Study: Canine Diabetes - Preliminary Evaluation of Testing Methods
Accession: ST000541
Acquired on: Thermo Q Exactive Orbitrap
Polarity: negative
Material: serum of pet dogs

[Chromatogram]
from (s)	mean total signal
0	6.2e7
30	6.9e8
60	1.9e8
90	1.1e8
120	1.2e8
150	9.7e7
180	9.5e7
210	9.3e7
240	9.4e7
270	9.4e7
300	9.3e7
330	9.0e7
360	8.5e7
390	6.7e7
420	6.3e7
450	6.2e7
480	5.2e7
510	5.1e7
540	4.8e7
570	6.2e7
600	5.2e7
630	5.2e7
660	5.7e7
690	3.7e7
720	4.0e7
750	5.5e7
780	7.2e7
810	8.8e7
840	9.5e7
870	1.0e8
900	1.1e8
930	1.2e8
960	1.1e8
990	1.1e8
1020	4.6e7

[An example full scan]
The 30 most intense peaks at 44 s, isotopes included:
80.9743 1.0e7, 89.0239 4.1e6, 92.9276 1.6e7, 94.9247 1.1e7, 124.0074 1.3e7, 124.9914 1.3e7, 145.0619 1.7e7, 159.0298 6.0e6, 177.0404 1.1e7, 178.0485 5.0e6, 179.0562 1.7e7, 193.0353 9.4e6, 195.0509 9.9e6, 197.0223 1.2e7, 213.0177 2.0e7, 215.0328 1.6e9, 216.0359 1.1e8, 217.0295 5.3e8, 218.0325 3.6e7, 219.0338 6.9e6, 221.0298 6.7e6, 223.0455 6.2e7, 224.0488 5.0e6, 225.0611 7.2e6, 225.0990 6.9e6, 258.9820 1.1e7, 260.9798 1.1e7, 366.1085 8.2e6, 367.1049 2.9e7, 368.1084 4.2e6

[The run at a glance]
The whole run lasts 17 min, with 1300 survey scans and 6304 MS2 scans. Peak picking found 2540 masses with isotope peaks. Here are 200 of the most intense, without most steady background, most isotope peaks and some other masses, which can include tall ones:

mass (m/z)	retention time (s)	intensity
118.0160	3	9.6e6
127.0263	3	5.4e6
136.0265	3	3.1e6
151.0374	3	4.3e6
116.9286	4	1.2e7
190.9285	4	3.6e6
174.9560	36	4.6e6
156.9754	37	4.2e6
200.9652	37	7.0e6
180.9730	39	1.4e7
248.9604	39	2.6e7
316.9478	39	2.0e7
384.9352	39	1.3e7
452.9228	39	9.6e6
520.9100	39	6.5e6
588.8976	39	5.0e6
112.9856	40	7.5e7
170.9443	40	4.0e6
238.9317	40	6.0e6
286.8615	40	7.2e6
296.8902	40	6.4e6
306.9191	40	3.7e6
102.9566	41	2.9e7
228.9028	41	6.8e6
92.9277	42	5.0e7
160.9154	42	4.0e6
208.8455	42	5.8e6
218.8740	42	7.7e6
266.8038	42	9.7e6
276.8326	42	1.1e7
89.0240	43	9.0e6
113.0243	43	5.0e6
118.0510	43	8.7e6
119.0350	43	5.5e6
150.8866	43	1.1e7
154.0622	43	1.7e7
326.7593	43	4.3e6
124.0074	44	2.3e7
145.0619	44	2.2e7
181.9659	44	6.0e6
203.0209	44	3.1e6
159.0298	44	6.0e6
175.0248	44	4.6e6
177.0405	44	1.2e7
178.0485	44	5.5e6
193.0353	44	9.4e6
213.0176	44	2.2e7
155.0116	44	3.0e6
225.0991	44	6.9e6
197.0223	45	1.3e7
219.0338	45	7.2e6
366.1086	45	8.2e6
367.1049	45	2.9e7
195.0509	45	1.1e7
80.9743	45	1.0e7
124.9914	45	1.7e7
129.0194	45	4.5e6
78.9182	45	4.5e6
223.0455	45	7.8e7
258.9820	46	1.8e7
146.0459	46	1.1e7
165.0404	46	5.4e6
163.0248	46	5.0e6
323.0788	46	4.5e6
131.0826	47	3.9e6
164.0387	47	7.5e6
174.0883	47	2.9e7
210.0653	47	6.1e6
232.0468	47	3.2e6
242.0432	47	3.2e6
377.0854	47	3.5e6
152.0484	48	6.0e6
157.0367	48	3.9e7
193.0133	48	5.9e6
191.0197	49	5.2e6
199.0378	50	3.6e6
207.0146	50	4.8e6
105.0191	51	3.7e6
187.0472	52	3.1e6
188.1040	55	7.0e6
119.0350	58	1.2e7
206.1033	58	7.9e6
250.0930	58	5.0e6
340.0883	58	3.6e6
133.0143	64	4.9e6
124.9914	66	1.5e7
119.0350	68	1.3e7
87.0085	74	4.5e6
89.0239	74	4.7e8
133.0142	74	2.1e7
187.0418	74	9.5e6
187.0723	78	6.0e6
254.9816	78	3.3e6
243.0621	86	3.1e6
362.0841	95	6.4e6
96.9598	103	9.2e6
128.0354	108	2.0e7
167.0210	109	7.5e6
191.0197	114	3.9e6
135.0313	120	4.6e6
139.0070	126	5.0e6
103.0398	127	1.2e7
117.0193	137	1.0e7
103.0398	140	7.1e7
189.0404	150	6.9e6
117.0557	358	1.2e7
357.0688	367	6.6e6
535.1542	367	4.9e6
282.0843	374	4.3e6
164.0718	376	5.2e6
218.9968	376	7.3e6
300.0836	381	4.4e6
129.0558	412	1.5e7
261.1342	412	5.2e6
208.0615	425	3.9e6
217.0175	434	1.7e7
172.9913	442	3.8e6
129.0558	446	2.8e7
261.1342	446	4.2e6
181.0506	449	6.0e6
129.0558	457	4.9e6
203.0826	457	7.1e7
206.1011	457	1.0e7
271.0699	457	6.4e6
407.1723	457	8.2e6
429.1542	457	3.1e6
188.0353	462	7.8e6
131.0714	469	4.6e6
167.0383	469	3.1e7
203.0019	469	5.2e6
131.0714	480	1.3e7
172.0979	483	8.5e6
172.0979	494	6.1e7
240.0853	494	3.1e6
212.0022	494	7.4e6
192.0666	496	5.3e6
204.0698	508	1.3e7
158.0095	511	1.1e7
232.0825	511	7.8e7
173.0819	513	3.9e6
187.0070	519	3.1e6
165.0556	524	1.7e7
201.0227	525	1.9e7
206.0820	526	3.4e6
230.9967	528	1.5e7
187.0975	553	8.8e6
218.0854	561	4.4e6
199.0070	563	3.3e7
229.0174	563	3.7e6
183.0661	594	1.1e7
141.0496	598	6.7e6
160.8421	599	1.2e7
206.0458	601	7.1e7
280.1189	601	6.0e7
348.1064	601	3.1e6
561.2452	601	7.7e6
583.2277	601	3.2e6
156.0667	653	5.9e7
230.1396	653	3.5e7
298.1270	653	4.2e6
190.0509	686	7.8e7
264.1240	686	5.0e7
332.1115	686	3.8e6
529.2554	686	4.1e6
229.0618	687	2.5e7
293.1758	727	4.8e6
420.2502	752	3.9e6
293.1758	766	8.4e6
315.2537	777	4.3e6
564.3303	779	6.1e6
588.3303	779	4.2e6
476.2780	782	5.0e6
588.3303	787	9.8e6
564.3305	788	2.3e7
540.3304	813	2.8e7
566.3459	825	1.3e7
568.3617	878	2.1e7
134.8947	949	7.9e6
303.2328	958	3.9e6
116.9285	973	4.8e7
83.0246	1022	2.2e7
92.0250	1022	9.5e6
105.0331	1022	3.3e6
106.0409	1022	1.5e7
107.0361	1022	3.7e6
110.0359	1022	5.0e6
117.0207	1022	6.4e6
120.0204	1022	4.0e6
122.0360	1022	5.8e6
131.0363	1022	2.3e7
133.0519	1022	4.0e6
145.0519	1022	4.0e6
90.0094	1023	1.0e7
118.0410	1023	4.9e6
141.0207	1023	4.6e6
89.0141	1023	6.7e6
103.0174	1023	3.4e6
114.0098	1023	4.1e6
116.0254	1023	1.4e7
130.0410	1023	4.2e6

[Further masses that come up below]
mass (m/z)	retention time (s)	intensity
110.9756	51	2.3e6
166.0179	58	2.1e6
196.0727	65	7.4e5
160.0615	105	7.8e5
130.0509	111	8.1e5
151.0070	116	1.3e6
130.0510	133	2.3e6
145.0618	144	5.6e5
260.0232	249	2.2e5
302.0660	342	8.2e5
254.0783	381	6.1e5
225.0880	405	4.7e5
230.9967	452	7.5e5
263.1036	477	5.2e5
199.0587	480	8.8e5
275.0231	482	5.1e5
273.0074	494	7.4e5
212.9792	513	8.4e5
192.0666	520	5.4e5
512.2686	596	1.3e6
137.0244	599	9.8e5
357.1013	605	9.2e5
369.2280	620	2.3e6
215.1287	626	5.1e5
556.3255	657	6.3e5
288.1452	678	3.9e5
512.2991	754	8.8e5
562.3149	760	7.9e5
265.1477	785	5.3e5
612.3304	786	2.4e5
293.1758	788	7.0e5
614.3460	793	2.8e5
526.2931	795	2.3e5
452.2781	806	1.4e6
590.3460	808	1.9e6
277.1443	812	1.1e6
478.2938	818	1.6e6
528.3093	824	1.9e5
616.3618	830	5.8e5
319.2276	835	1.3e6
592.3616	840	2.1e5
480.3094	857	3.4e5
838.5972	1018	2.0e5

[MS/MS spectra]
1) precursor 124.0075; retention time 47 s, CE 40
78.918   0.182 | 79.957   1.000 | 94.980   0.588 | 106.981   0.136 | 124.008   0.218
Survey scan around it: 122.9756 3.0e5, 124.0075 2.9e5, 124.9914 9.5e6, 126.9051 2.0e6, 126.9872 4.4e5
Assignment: Best structure, with high confidence: Taurine, NCCS(=O)(=O)O (C2H7NO3S, [M-H]-). Estimated probability 0.92. Class: Organic sulfonic acids and derivatives.
Peak formulas, by exact mass: 94.980: CH3O3S- loss of CH3N; 106.981: C2H3O3S- loss of NH3; 124.008: C2H6NO3S- (precursor)
Ranked candidates for C2H7NO3S [M-H]-: 0.92 Taurine, NCCS(=O)(=O)O; 0.08 none of these

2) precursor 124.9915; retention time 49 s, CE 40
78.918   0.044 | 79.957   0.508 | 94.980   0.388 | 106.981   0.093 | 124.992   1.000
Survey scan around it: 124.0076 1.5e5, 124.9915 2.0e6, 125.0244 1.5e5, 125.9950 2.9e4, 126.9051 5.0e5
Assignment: [M-H]- of C2H6O4S, probably Isethionic acid, O=S(=O)(O)CCO. Estimated probability 0.87. Class: Organic sulfonic acids and derivatives.
Peak formulas, by exact mass: 94.980: CH3O3S- loss of CH2O; 106.981: C2H3O3S- loss of H2O; 124.992: C2H5O4S- (precursor)
Ranked candidates for C2H6O4S [M-H]-: 0.87 Isethionic acid, O=S(=O)(O)CCO; 0.13 none of these

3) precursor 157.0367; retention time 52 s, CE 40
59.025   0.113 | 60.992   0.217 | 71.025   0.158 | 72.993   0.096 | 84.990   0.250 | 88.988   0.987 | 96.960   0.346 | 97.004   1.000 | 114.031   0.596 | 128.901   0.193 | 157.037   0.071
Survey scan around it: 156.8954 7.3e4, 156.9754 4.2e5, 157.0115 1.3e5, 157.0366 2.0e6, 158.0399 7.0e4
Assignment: [M-H]- of C4H6N4O3; best candidate, uncertain: Allantoin, NC(=O)NC1N=C(O)N=C1O. Estimated probability 0.51.
Peak formulas, by exact mass: 60.992: CHO3- loss of C3H4N4; 71.025: C2H3N2O- loss of C2H2N2O2; 72.993: C2HO3- loss of C2H4N4; 97.004: C3HN2O2- loss of CH4N2O; 114.031: C3H4N3O2- loss of HNCO; 157.037: C4H5N4O3- (precursor)
Ranked candidates for C4H6N4O3 [M-H]-: 0.51 Allantoin, NC(=O)NC1N=C(O)N=C1O; 0.04 6-amino-5-nitroso-1,3-diazinane-2,4-dione, NC1NC(=O)NC(=O)C1N=O; 0.03 (5-hydroxy-2-oxo-1H-imidazol-3-yl)urea, NC(=O)Nn1cc(O)[nH]c1=O; 0.42 none of these

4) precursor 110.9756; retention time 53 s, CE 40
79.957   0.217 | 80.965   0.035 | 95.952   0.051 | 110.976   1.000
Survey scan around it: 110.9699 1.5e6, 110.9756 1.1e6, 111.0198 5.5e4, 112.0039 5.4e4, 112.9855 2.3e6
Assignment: [M-H]- of CH4O4S, probably Methyl bisulfate, COS(=O)(=O)O. Estimated probability 0.81. Class: Organic sulfuric acids and derivatives. The spectrum may be mixed.
Peak formulas, by exact mass: 80.965: HO3S- loss of CH2O; 110.976: CH3O4S- (precursor)
Ranked candidates for CH4O4S [M-H]-: 0.81 Methyl bisulfate, COS(=O)(=O)O; 0.19 none of these

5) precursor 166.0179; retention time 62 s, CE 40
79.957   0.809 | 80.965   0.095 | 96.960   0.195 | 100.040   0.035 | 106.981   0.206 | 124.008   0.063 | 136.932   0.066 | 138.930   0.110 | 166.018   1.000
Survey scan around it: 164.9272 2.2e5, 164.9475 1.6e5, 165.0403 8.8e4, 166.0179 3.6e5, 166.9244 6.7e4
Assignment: [M-H]- of C4H9NO4S; best candidate, uncertain: N-Acetyltaurine, CC(=O)NCCS(=O)(=O)O. Estimated probability 0.70. Class: Organic sulfonic acids and derivatives.
Peak formulas, by exact mass: 80.965: HO3S- loss of C4H7NO; 96.960: HO4S- loss of C4H7N; 100.040: C4H6NO2- loss of H2O2S; 106.981: C2H3O3S- loss of C2H5NO; 124.008: C2H6NO3S- loss of C2H2O; 166.018: C4H8NO4S- (precursor)
Ranked candidates for C4H9NO4S [M-H]-: 0.70 N-Acetyltaurine, CC(=O)NCCS(=O)(=O)O; 0.30 none of these

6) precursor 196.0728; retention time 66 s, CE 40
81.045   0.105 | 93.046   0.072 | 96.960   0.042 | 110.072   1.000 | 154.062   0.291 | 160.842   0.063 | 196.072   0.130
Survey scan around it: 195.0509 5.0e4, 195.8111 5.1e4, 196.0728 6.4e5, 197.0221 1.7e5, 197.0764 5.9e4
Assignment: C8H11N3O3, seen as [M-H]-. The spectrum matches N-Acetylhistidine, CC(=O)NC(Cc1cnc[nH]1)C(=O)O (MSI level 2). Belongs to Carboxylic acids and derivatives.
Peak formulas, by exact mass: 81.045: C4H5N2-; 93.046: C5H5N2-; 110.072: C5H8N3- loss of C3H2O3; 154.062: C6H8N3O2- loss of C2H2O; 196.072: C8H10N3O3- (precursor)

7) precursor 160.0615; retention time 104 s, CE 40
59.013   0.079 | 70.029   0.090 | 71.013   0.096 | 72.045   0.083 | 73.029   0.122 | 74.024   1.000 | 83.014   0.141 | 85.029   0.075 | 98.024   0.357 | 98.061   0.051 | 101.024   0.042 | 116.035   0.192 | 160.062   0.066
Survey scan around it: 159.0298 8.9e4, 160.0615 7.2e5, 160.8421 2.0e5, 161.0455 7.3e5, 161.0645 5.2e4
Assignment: [M-H]- of C6H11NO4, probably N-acetyl-threonine, CC(=O)NC(C(=O)O)C(C)O. Estimated probability 0.73. Class: Carboxylic acids and derivatives.
Peak formulas, by exact mass: 59.013: C2H3O2- acetate or sugar cross-ring ion; 70.029: C3H4NO- loss of C3H6O3; 71.013: C3H3O2- loss of C3H7NO2; 72.045: C3H6NO- loss of C3H4O3; 73.029: C3H5O2- loss of C3H5NO2; 74.024: C2H4NO2- glycinate; 83.014: C4H3O2- loss of C2H7NO2; 85.029: C4H5O2- loss of C2H5NO2; 98.024: C4H4NO2- loss of C2H6O2; 98.061: C5H8NO- loss of CH2O3; 101.024: C4H5O3- loss of C2H5NO; 116.035: C4H6NO3- loss of C2H4O; 160.062: C6H10NO4- (precursor)
Ranked candidates for C6H11NO4 [M-H]-: 0.73 N-acetyl-threonine, CC(=O)NC(C(=O)O)C(C)O; 0.27 none of these

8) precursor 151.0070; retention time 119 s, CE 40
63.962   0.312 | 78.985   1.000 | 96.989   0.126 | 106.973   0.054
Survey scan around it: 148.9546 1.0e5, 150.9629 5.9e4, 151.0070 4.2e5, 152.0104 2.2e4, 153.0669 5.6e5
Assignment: [M-H]- of C4H8O4S; best candidate, uncertain: 3-(methylsulfonyl)propanoic acid, CS(=O)(=O)CCC(=O)O. Estimated probability 0.50. Class: Sulfonyls.
Peak formulas, by exact mass: 78.985: CH3O2S- loss of C3H4O2
Ranked candidates for C4H8O4S [M-H]-: 0.50 3-(methylsulfonyl)propanoic acid, CS(=O)(=O)CCC(=O)O; 0.06 Rimboxa, CS1(=O)(O)CCC(=O)O1; 0.44 none of these

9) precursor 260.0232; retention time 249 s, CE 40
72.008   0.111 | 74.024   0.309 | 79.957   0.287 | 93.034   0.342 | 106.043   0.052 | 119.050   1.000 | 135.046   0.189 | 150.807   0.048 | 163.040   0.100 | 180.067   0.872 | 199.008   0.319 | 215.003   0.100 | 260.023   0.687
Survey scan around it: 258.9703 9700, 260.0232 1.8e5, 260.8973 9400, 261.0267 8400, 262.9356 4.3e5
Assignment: [M-H]- of C9H11NO6S, probably tyrosine O-sulfate, NC(Cc1ccc(OS(=O)(=O)O)cc1)C(=O)O. Estimated probability 0.78. Class: Carboxylic acids and derivatives.
Peak formulas, by exact mass: 72.008: C2H2NO2-; 74.024: C2H4NO2- glycinate; 93.034: C6H5O-; 119.050: C8H7O-; 135.046: C8H7O2-; 163.040: C9H7O3- loss of H3NO3S; 180.067: C9H10NO3- loss of SO3; 199.008: C8H7O4S- loss of CH3NO2; 215.003: C8H7O5S- loss of CH3NO; 260.023: C9H10NO6S- (precursor)
Ranked candidates for C9H11NO6S [M-H]-: 0.78 tyrosine O-sulfate, NC(Cc1ccc(OS(=O)(=O)O)cc1)C(=O)O; 0.22 none of these

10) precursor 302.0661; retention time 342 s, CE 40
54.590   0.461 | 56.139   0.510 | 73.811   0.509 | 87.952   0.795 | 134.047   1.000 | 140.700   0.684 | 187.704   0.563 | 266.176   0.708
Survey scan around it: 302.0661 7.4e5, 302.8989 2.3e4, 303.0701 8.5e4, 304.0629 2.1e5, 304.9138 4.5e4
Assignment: [M+Cl]- of C10H13N5O4; best candidate, uncertain: Adenosine, Nc1ncnc2c1ncn2C1OC(CO)C(O)C1O. Much of the strong signal is not assigned to this ion.

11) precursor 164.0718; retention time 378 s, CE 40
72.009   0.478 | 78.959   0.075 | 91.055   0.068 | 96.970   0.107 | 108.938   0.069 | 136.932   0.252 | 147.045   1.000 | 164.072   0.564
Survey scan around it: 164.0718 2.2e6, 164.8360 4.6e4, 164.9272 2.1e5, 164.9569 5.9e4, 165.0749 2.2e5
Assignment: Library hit: Phenylalanine; C9H11NO2; [M-H]-; NC(Cc1ccccc1)C(=O)O. Belongs to Carboxylic acids and derivatives.
Peak formulas, by exact mass: 72.009: C2H2NO2- loss of C7H8; 147.045: C9H7O2- loss of NH3; 164.072: C9H10NO2- (precursor)

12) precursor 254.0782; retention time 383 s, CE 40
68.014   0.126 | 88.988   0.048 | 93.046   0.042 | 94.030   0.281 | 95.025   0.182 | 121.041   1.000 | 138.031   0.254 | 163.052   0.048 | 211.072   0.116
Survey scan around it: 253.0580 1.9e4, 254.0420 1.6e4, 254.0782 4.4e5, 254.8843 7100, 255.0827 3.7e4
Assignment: [M-H]- of C10H13N3O5; best candidate, uncertain: 5-Formyl-deoxycytidine, Nc1nc(=O)n(C2CC(O)C(CO)O2)cc1C=O. Estimated probability 0.59. Class: Pyrimidine nucleosides.
Peak formulas, by exact mass: 68.014: C3H2NO-; 88.988: C2HO4-; 93.046: C5H5N2-; 94.030: C5H4NO-; 95.025: C4H3N2O-; 121.041: C6H5N2O-; 138.031: C5H4N3O2-; 163.052: C8H7N2O2- loss of C2H5NO3; 211.072: C9H11N2O4- loss of HNCO
Ranked candidates for C10H13N3O5 [M-H]-: 0.59 5-Formyl-deoxycytidine, Nc1nc(=O)n(C2CC(O)C(CO)O2)cc1C=O; 0.41 none of these

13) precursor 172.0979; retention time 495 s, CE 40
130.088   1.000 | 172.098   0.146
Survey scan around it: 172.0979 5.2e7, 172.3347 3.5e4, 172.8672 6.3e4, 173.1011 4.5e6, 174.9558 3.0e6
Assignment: [M-H]- of C8H15NO3; a weak lead is N-acetyl-l-leucine, CC(=O)NC(CC(C)C)C(=O)O or something close to it. Estimated probability 0.52. Class: Carboxylic acids and derivatives.
Peak formulas, by exact mass: 130.088: C6H12NO2- loss of C2H2O; 172.098: C8H14NO3- (precursor)

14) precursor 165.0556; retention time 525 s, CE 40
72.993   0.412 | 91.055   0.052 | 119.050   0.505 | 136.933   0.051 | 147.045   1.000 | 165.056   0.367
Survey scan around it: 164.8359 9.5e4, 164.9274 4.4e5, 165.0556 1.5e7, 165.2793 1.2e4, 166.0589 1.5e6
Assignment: Level 2: 3-phenyllactic acid | C9H10O3 | [M-H]- | O=C(O)C(O)Cc1ccccc1. Compound class: Phenylpropanoids and polyketides > Phenylpropanoic acids.
Peak formulas, by exact mass: 72.993: C2HO3- loss of C7H8; 91.055: C7H7- loss of C2H2O3; 119.050: C8H7O- loss of CH2O2; 147.045: C9H7O2- loss of H2O; 165.056: C9H9O3- (precursor)

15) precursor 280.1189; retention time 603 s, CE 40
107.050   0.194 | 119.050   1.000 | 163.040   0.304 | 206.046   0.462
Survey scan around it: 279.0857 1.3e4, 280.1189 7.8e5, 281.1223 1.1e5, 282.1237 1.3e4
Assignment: [M-H]- of C14H19NO5; probably CC(C)(C)OC(=O)NC(Cc1ccc(O)cc1)C(=O)O or a near isomer. Estimated probability 0.86. Class: Carboxylic acids and derivatives.
Peak formulas, by exact mass: 107.050: C7H7O-; 119.050: C8H7O-; 163.040: C9H7O3-; 206.046: C10H8NO4- loss of C4H10O
Ranked candidates for C14H19NO5 [M-H]-: 0.38 CC(C)(C)OC(=O)NC(Cc1ccc(O)cc1)C(=O)O; 0.04 CC(C)(C)OC(=O)NC(Cc1cccc(O)c1)C(=O)O; 0.58 none of these

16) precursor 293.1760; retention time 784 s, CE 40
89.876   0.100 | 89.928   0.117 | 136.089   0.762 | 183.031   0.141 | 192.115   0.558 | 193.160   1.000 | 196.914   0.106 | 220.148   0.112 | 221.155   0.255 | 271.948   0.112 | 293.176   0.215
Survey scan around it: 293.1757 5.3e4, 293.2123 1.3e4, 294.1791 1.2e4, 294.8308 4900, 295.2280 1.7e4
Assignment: [M-H]- of C17H26O4; best candidate, uncertain: CC(C)(C)C1=CC(O)(CCC(=O)O)C=C(C(C)(C)C)C1=O. Estimated probability 0.61.
Peak formulas, by exact mass: 136.089: C9H12O-•; 192.115: C12H16O2-•; 193.160: C13H21O-; 220.148: C14H20O2-•; 221.155: C14H21O2- loss of C3H4O2; 293.176: C17H25O4- (precursor)
Ranked candidates for C17H26O4 [M-H]-: 0.61 CC(C)(C)C1=CC(O)(CCC(=O)O)C=C(C(C)(C)C)C1=O; 0.07 2-(3,5-ditert-butyl-4-hydroxyphenoxy)propanoic acid, CC(Oc1cc(C(C)(C)C)c(O)c(C(C)(C)C)c1)C(=O)O; 0.32 none of these

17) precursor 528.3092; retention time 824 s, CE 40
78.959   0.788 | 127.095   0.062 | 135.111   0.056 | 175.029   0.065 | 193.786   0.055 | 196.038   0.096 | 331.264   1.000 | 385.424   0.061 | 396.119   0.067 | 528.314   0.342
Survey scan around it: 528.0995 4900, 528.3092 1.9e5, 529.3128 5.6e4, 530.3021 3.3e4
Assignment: [M-H]- of LPE 22:4, C27H48NO7P (rule-based lipid annotation).
Peak formulas, by exact mass: 78.959: O3P-; 196.038: C5H11NO5P-; 331.264: C22H35O2-; 528.314: C27H47NO7P- (precursor)

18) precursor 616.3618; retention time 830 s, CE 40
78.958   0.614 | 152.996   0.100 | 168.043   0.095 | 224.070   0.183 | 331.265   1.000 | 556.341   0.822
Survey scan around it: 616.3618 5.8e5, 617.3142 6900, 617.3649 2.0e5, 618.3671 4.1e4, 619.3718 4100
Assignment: lysophosphatidylcholine; LPC 22:4; C30H54NO7P; [M+HCOO]-.
Peak formulas, by exact mass: 78.958: O3P-; 152.996: C3H6O5P-; 168.043: C4H11NO4P-; 224.070: C7H15NO5P-; 331.265: C22H35O2-; 556.341: C29H51NO7P- loss of C2H4O2

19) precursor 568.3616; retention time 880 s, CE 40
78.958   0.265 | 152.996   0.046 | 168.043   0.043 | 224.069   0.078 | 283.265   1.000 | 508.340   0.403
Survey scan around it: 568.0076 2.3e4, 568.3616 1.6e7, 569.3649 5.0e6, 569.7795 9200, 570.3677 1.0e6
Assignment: Lipid: LPC 18:0 (C26H54NO7P, [M+HCOO]-).
Peak formulas, by exact mass: 78.958: O3P-; 152.996: C3H6O5P-; 168.043: C4H11NO4P-; 224.069: C7H15NO5P-; 283.265: C18H35O2-; 508.340: C25H51NO7P- loss of C2H4O2

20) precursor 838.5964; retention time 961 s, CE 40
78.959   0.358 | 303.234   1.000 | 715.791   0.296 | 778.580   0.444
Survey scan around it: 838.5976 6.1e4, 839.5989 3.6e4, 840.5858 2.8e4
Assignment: Probably PC O-38:5, C46H84NO7P, as [M+HCOO]-. Estimated probability 0.81.
Peak formulas, by exact mass: 78.959: O3P-; 303.234: C20H31O2-

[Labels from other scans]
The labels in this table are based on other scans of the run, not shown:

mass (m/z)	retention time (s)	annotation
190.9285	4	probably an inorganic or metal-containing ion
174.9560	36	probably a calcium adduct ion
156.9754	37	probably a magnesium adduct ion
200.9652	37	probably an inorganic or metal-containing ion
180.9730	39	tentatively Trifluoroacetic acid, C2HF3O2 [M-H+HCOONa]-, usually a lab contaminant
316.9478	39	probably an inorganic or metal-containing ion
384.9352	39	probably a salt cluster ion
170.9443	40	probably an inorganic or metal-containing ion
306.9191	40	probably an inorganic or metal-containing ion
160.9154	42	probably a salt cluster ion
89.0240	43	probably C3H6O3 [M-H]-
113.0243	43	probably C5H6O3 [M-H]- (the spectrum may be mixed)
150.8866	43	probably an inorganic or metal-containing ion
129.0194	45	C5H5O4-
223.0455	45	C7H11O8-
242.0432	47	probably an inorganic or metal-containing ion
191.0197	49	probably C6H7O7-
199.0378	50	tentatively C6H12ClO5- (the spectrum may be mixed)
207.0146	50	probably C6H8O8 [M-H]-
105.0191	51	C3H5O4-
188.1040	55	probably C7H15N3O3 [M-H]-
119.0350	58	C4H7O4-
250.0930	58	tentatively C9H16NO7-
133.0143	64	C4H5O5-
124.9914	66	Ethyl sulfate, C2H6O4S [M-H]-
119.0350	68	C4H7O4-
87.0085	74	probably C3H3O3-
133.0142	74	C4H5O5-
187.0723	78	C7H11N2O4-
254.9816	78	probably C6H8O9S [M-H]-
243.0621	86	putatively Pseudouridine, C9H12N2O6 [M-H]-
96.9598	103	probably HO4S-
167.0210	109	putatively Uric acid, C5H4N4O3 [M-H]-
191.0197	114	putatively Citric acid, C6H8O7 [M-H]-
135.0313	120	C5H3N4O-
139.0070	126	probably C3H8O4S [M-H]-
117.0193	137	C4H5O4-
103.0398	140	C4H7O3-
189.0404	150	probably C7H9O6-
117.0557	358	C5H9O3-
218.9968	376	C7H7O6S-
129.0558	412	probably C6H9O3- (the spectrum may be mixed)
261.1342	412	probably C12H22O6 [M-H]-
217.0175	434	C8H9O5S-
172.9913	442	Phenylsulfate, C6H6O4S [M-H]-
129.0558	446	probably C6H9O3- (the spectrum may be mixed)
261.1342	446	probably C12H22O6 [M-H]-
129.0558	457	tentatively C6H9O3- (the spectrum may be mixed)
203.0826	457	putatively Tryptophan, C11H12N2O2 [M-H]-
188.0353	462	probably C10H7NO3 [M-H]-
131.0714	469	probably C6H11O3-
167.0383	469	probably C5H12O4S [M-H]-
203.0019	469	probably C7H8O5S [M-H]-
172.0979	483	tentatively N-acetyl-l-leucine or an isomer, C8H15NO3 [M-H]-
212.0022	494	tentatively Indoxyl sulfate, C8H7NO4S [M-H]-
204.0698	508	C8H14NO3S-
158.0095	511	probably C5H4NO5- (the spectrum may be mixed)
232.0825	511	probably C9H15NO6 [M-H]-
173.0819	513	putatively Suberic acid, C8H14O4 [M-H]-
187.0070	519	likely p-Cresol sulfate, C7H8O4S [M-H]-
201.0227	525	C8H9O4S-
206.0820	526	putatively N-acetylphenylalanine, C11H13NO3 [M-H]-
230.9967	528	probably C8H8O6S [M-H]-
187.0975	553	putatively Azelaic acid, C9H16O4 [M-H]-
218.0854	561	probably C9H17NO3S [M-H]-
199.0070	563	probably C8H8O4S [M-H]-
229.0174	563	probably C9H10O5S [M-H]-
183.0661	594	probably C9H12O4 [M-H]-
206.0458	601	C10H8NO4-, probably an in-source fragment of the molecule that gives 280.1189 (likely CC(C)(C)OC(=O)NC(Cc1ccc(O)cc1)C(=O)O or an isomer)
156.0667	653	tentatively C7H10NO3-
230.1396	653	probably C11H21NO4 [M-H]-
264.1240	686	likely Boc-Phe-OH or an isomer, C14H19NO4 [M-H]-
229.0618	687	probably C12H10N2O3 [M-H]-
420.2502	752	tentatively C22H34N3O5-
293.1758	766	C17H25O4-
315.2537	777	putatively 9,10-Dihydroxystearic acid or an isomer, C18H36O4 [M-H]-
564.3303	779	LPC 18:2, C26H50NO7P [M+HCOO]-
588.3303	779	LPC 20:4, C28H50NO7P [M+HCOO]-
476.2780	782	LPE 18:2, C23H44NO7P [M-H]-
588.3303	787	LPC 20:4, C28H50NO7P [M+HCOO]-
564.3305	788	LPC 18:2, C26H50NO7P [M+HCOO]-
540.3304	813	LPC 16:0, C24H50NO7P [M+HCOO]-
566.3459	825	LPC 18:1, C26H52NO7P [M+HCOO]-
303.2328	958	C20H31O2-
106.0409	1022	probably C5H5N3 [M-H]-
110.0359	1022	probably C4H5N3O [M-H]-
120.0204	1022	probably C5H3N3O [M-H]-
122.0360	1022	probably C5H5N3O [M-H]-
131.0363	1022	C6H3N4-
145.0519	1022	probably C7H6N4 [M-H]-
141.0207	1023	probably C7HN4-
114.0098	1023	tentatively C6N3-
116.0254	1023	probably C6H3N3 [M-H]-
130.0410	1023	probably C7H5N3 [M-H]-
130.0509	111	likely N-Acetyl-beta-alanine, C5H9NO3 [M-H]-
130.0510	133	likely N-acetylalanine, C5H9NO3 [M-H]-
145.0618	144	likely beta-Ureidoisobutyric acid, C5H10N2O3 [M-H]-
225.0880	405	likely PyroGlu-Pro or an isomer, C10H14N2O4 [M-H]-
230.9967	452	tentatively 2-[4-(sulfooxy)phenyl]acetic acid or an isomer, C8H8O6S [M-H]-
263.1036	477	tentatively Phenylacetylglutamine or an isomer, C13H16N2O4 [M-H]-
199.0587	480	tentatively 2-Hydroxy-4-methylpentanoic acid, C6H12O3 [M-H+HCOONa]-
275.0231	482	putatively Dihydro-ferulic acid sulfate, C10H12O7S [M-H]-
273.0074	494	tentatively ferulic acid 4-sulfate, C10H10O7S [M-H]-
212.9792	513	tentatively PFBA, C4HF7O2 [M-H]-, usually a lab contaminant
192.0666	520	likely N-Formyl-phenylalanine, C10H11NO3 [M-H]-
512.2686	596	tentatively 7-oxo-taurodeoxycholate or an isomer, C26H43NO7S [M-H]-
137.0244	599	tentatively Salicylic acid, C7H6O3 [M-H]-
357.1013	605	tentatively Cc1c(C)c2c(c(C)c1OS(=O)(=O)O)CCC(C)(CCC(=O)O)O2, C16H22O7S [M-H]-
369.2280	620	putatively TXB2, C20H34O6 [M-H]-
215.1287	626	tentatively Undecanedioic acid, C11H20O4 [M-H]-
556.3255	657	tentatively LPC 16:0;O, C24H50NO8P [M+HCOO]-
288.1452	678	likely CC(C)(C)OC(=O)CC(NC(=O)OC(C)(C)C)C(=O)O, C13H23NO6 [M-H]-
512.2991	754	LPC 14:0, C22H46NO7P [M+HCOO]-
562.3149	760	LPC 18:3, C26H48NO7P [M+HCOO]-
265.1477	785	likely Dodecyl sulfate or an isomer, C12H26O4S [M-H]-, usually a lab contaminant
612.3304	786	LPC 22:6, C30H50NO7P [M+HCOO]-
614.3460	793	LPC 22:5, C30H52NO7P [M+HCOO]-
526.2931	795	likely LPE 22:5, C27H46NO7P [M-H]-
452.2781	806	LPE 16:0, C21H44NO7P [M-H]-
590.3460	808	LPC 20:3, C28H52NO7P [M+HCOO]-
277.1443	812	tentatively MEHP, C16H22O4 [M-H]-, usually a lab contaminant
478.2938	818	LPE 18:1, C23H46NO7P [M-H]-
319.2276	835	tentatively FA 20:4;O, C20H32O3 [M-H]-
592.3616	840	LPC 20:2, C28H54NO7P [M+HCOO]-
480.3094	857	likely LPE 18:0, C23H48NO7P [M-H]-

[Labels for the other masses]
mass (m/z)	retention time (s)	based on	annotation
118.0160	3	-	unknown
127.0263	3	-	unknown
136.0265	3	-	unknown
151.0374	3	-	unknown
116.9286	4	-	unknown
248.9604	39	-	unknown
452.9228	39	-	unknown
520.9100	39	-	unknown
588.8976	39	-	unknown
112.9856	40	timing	probably [M-H]- of the molecule that gives 180.9730 (tentatively Trifluoroacetic acid), usually a lab contaminant
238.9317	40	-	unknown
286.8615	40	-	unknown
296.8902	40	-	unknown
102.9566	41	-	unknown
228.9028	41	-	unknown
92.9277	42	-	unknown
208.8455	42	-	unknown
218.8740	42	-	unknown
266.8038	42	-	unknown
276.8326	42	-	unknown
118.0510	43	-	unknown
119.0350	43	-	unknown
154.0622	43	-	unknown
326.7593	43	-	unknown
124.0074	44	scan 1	Taurine, C2H7NO3S [M-H]-
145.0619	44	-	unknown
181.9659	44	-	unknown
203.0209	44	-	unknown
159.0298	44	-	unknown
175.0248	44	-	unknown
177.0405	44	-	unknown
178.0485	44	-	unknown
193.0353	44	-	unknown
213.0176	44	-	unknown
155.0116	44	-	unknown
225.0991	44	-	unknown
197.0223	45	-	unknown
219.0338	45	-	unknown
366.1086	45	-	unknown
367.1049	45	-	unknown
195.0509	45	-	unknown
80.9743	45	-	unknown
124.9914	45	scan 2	likely Isethionic acid, C2H6O4S [M-H]-
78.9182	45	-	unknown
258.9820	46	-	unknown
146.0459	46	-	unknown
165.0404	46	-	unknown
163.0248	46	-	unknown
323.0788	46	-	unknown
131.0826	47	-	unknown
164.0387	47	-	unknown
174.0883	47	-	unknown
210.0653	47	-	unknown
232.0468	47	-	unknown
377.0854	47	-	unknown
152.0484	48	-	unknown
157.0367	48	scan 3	tentatively Allantoin, C4H6N4O3 [M-H]-
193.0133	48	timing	probably [M+Cl]- of the molecule that gives 157.0367 (tentatively Allantoin)
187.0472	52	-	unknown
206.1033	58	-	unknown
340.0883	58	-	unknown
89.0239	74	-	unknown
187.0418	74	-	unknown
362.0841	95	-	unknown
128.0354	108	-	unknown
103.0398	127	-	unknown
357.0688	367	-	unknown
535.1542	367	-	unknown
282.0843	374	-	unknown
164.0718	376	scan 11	putatively Phenylalanine, C9H11NO2 [M-H]-
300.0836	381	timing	probably [M+HCOO]- of the molecule that gives 254.0783 (tentatively 5-Formyl-deoxycytidine)
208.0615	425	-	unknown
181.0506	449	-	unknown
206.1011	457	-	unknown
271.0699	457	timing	probably [M-H+HCOONa]- of the molecule that gives 203.0826 (putatively Tryptophan)
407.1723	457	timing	probably [2M-H]- of the molecule that gives 203.0826 (putatively Tryptophan)
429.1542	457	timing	probably [2M+Na-2H]- of the molecule that gives 203.0826 (putatively Tryptophan)
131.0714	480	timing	probably [M-H]- of the molecule that gives 199.0587 (tentatively 2-Hydroxy-4-methylpentanoic acid)
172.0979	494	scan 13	tentatively N-acetyl-l-leucine or an isomer, C8H15NO3 [M-H]-
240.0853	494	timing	probably [M-H+HCOONa]- of the molecule that gives 172.0979 (tentatively N-acetyl-l-leucine or an isomer)
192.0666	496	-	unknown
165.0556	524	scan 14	putatively 3-phenyllactic acid, C9H10O3 [M-H]-
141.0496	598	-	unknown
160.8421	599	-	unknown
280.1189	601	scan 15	likely CC(C)(C)OC(=O)NC(Cc1ccc(O)cc1)C(=O)O or an isomer, C14H19NO5 [M-H]-
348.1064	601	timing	probably [M-H+HCOONa]- of the molecule that gives 280.1189 (likely CC(C)(C)OC(=O)NC(Cc1ccc(O)cc1)C(=O)O or an isomer)
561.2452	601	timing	probably [2M-H]- of the molecule that gives 280.1189 (likely CC(C)(C)OC(=O)NC(Cc1ccc(O)cc1)C(=O)O or an isomer)
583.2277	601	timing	probably [2M+Na-2H]- of the molecule that gives 280.1189 (likely CC(C)(C)OC(=O)NC(Cc1ccc(O)cc1)C(=O)O or an isomer)
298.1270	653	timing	probably [M-H+HCOONa]- of the molecule that gives 230.1396 (C11H21NO4)
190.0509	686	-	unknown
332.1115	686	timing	probably [M-H+HCOONa]- of the molecule that gives 264.1240 (likely Boc-Phe-OH or an isomer)
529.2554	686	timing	probably [2M-H]- of the molecule that gives 264.1240 (likely Boc-Phe-OH or an isomer)
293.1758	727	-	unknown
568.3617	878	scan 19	LPC 18:0, C26H54NO7P [M+HCOO]-
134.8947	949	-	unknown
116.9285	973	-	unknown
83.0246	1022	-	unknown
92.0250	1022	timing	probably [M-H-H2O]- of the molecule that gives 110.0359 (C4H5N3O)
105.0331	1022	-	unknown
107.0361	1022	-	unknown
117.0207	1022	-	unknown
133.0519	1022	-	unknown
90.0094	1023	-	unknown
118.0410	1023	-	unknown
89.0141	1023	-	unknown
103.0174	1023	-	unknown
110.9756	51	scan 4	likely Methyl bisulfate, CH4O4S [M-H]- (the spectrum may be mixed)
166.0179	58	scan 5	tentatively N-Acetyltaurine, C4H9NO4S [M-H]-
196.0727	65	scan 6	putatively N-Acetylhistidine, C8H11N3O3 [M-H]-
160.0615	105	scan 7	likely N-acetyl-threonine, C6H11NO4 [M-H]-
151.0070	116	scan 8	tentatively 3-(methylsulfonyl)propanoic acid, C4H8O4S [M-H]-
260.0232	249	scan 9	likely tyrosine O-sulfate, C9H11NO6S [M-H]-
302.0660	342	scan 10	tentatively Adenosine, C10H13N5O4 [M+Cl]- (the spectrum may be mixed)
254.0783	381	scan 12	tentatively 5-Formyl-deoxycytidine, C10H13N3O5 [M-H]-
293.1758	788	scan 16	tentatively CC(C)(C)C1=CC(O)(CCC(=O)O)C=C(C(C)(C)C)C1=O, C17H26O4 [M-H]-, usually a lab contaminant
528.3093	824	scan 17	LPE 22:4, C27H48NO7P [M-H]-
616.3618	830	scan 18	LPC 22:4, C30H54NO7P [M+HCOO]-
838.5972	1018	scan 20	likely PC O-38:5, C46H84NO7P [M+HCOO]-

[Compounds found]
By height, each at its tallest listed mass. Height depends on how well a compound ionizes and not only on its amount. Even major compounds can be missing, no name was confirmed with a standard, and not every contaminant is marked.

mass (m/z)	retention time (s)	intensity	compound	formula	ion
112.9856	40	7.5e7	tentatively Trifluoroacetic acid, usually a lab contaminant	C2HF3O2	probably [M-H]-
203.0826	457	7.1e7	putatively Tryptophan	C11H12N2O2	[M-H]-
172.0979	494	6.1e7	tentatively N-acetyl-l-leucine or an isomer	C8H15NO3	[M-H]-
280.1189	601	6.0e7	likely CC(C)(C)OC(=O)NC(Cc1ccc(O)cc1)C(=O)O or an isomer	C14H19NO5	[M-H]-
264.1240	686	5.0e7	likely Boc-Phe-OH or an isomer	C14H19NO4	[M-H]-
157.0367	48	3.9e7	tentatively Allantoin	C4H6N4O3	[M-H]-
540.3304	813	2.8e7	LPC 16:0	C24H50NO7P	[M+HCOO]-
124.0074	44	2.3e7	Taurine	C2H7NO3S	[M-H]-
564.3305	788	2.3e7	LPC 18:2	C26H50NO7P	[M+HCOO]-
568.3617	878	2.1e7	LPC 18:0	C26H54NO7P	[M+HCOO]-
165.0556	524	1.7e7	putatively 3-phenyllactic acid	C9H10O3	[M-H]-
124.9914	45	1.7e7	likely Isethionic acid	C2H6O4S	[M-H]-
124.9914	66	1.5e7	Ethyl sulfate	C2H6O4S	[M-H]-
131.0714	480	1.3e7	tentatively 2-Hydroxy-4-methylpentanoic acid	C6H12O3	probably [M-H]-
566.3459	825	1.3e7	LPC 18:1	C26H52NO7P	[M+HCOO]-
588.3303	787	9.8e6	LPC 20:4	C28H50NO7P	[M+HCOO]-
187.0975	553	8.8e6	putatively Azelaic acid	C9H16O4	[M-H]-
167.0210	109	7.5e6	putatively Uric acid	C5H4N4O3	[M-H]-
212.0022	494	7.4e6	tentatively Indoxyl sulfate	C8H7NO4S	[M-H]-
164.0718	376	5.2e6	putatively Phenylalanine	C9H11NO2	[M-H]-
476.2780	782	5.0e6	LPE 18:2	C23H44NO7P	[M-H]-
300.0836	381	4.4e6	tentatively 5-Formyl-deoxycytidine	C10H13N3O5	probably [M+HCOO]-
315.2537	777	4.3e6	putatively 9,10-Dihydroxystearic acid or an isomer	C18H36O4	[M-H]-
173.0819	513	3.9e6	putatively Suberic acid	C8H14O4	[M-H]-
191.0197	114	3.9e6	putatively Citric acid	C6H8O7	[M-H]-
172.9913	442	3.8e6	Phenylsulfate	C6H6O4S	[M-H]-
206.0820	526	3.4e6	putatively N-acetylphenylalanine	C11H13NO3	[M-H]-
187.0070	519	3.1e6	likely p-Cresol sulfate	C7H8O4S	[M-H]-
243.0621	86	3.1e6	putatively Pseudouridine	C9H12N2O6	[M-H]-
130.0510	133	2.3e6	likely N-acetylalanine	C5H9NO3	[M-H]-
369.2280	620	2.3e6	putatively TXB2	C20H34O6	[M-H]-
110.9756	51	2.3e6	likely Methyl bisulfate (the spectrum may be mixed)	CH4O4S	[M-H]-
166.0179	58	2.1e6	tentatively N-Acetyltaurine	C4H9NO4S	[M-H]-
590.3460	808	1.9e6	LPC 20:3	C28H52NO7P	[M+HCOO]-
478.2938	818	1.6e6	LPE 18:1	C23H46NO7P	[M-H]-
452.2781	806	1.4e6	LPE 16:0	C21H44NO7P	[M-H]-
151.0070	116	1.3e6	tentatively 3-(methylsulfonyl)propanoic acid	C4H8O4S	[M-H]-
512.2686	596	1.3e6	tentatively 7-oxo-taurodeoxycholate or an isomer	C26H43NO7S	[M-H]-
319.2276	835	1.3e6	tentatively FA 20:4;O	C20H32O3	[M-H]-
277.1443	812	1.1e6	tentatively MEHP, usually a lab contaminant	C16H22O4	[M-H]-
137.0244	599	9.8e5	tentatively Salicylic acid	C7H6O3	[M-H]-
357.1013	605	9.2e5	tentatively Cc1c(C)c2c(c(C)c1OS(=O)(=O)O)CCC(C)(CCC(=O)O)O2	C16H22O7S	[M-H]-
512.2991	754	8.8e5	LPC 14:0	C22H46NO7P	[M+HCOO]-
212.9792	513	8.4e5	tentatively PFBA, usually a lab contaminant	C4HF7O2	[M-H]-
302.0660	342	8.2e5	tentatively Adenosine (the spectrum may be mixed)	C10H13N5O4	[M+Cl]-
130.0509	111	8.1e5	likely N-Acetyl-beta-alanine	C5H9NO3	[M-H]-
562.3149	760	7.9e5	LPC 18:3	C26H48NO7P	[M+HCOO]-
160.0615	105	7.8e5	likely N-acetyl-threonine	C6H11NO4	[M-H]-
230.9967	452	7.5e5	tentatively 2-[4-(sulfooxy)phenyl]acetic acid or an isomer	C8H8O6S	[M-H]-
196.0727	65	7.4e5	putatively N-Acetylhistidine	C8H11N3O3	[M-H]-
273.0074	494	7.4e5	tentatively ferulic acid 4-sulfate	C10H10O7S	[M-H]-
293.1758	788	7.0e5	tentatively CC(C)(C)C1=CC(O)(CCC(=O)O)C=C(C(C)(C)C)C1=O, usually a lab contaminant	C17H26O4	[M-H]-
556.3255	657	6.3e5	tentatively LPC 16:0;O	C24H50NO8P	[M+HCOO]-
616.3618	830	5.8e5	LPC 22:4	C30H54NO7P	[M+HCOO]-
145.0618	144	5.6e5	likely beta-Ureidoisobutyric acid	C5H10N2O3	[M-H]-
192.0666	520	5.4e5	likely N-Formyl-phenylalanine	C10H11NO3	[M-H]-
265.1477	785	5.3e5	likely Dodecyl sulfate or an isomer, usually a lab contaminant	C12H26O4S	[M-H]-
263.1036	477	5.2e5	tentatively Phenylacetylglutamine or an isomer	C13H16N2O4	[M-H]-
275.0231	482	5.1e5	putatively Dihydro-ferulic acid sulfate	C10H12O7S	[M-H]-
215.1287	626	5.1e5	tentatively Undecanedioic acid	C11H20O4	[M-H]-
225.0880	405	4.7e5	likely PyroGlu-Pro or an isomer	C10H14N2O4	[M-H]-
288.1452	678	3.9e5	likely CC(C)(C)OC(=O)CC(NC(=O)OC(C)(C)C)C(=O)O	C13H23NO6	[M-H]-
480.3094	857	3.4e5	likely LPE 18:0	C23H48NO7P	[M-H]-
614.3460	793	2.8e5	LPC 22:5	C30H52NO7P	[M+HCOO]-
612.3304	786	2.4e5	LPC 22:6	C30H50NO7P	[M+HCOO]-
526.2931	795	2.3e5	likely LPE 22:5	C27H46NO7P	[M-H]-
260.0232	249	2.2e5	likely tyrosine O-sulfate	C9H11NO6S	[M-H]-
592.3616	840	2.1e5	LPC 20:2	C28H54NO7P	[M+HCOO]-
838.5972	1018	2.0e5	likely PC O-38:5	C46H84NO7P	[M+HCOO]-
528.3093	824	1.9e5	LPE 22:4	C27H48NO7P	[M-H]-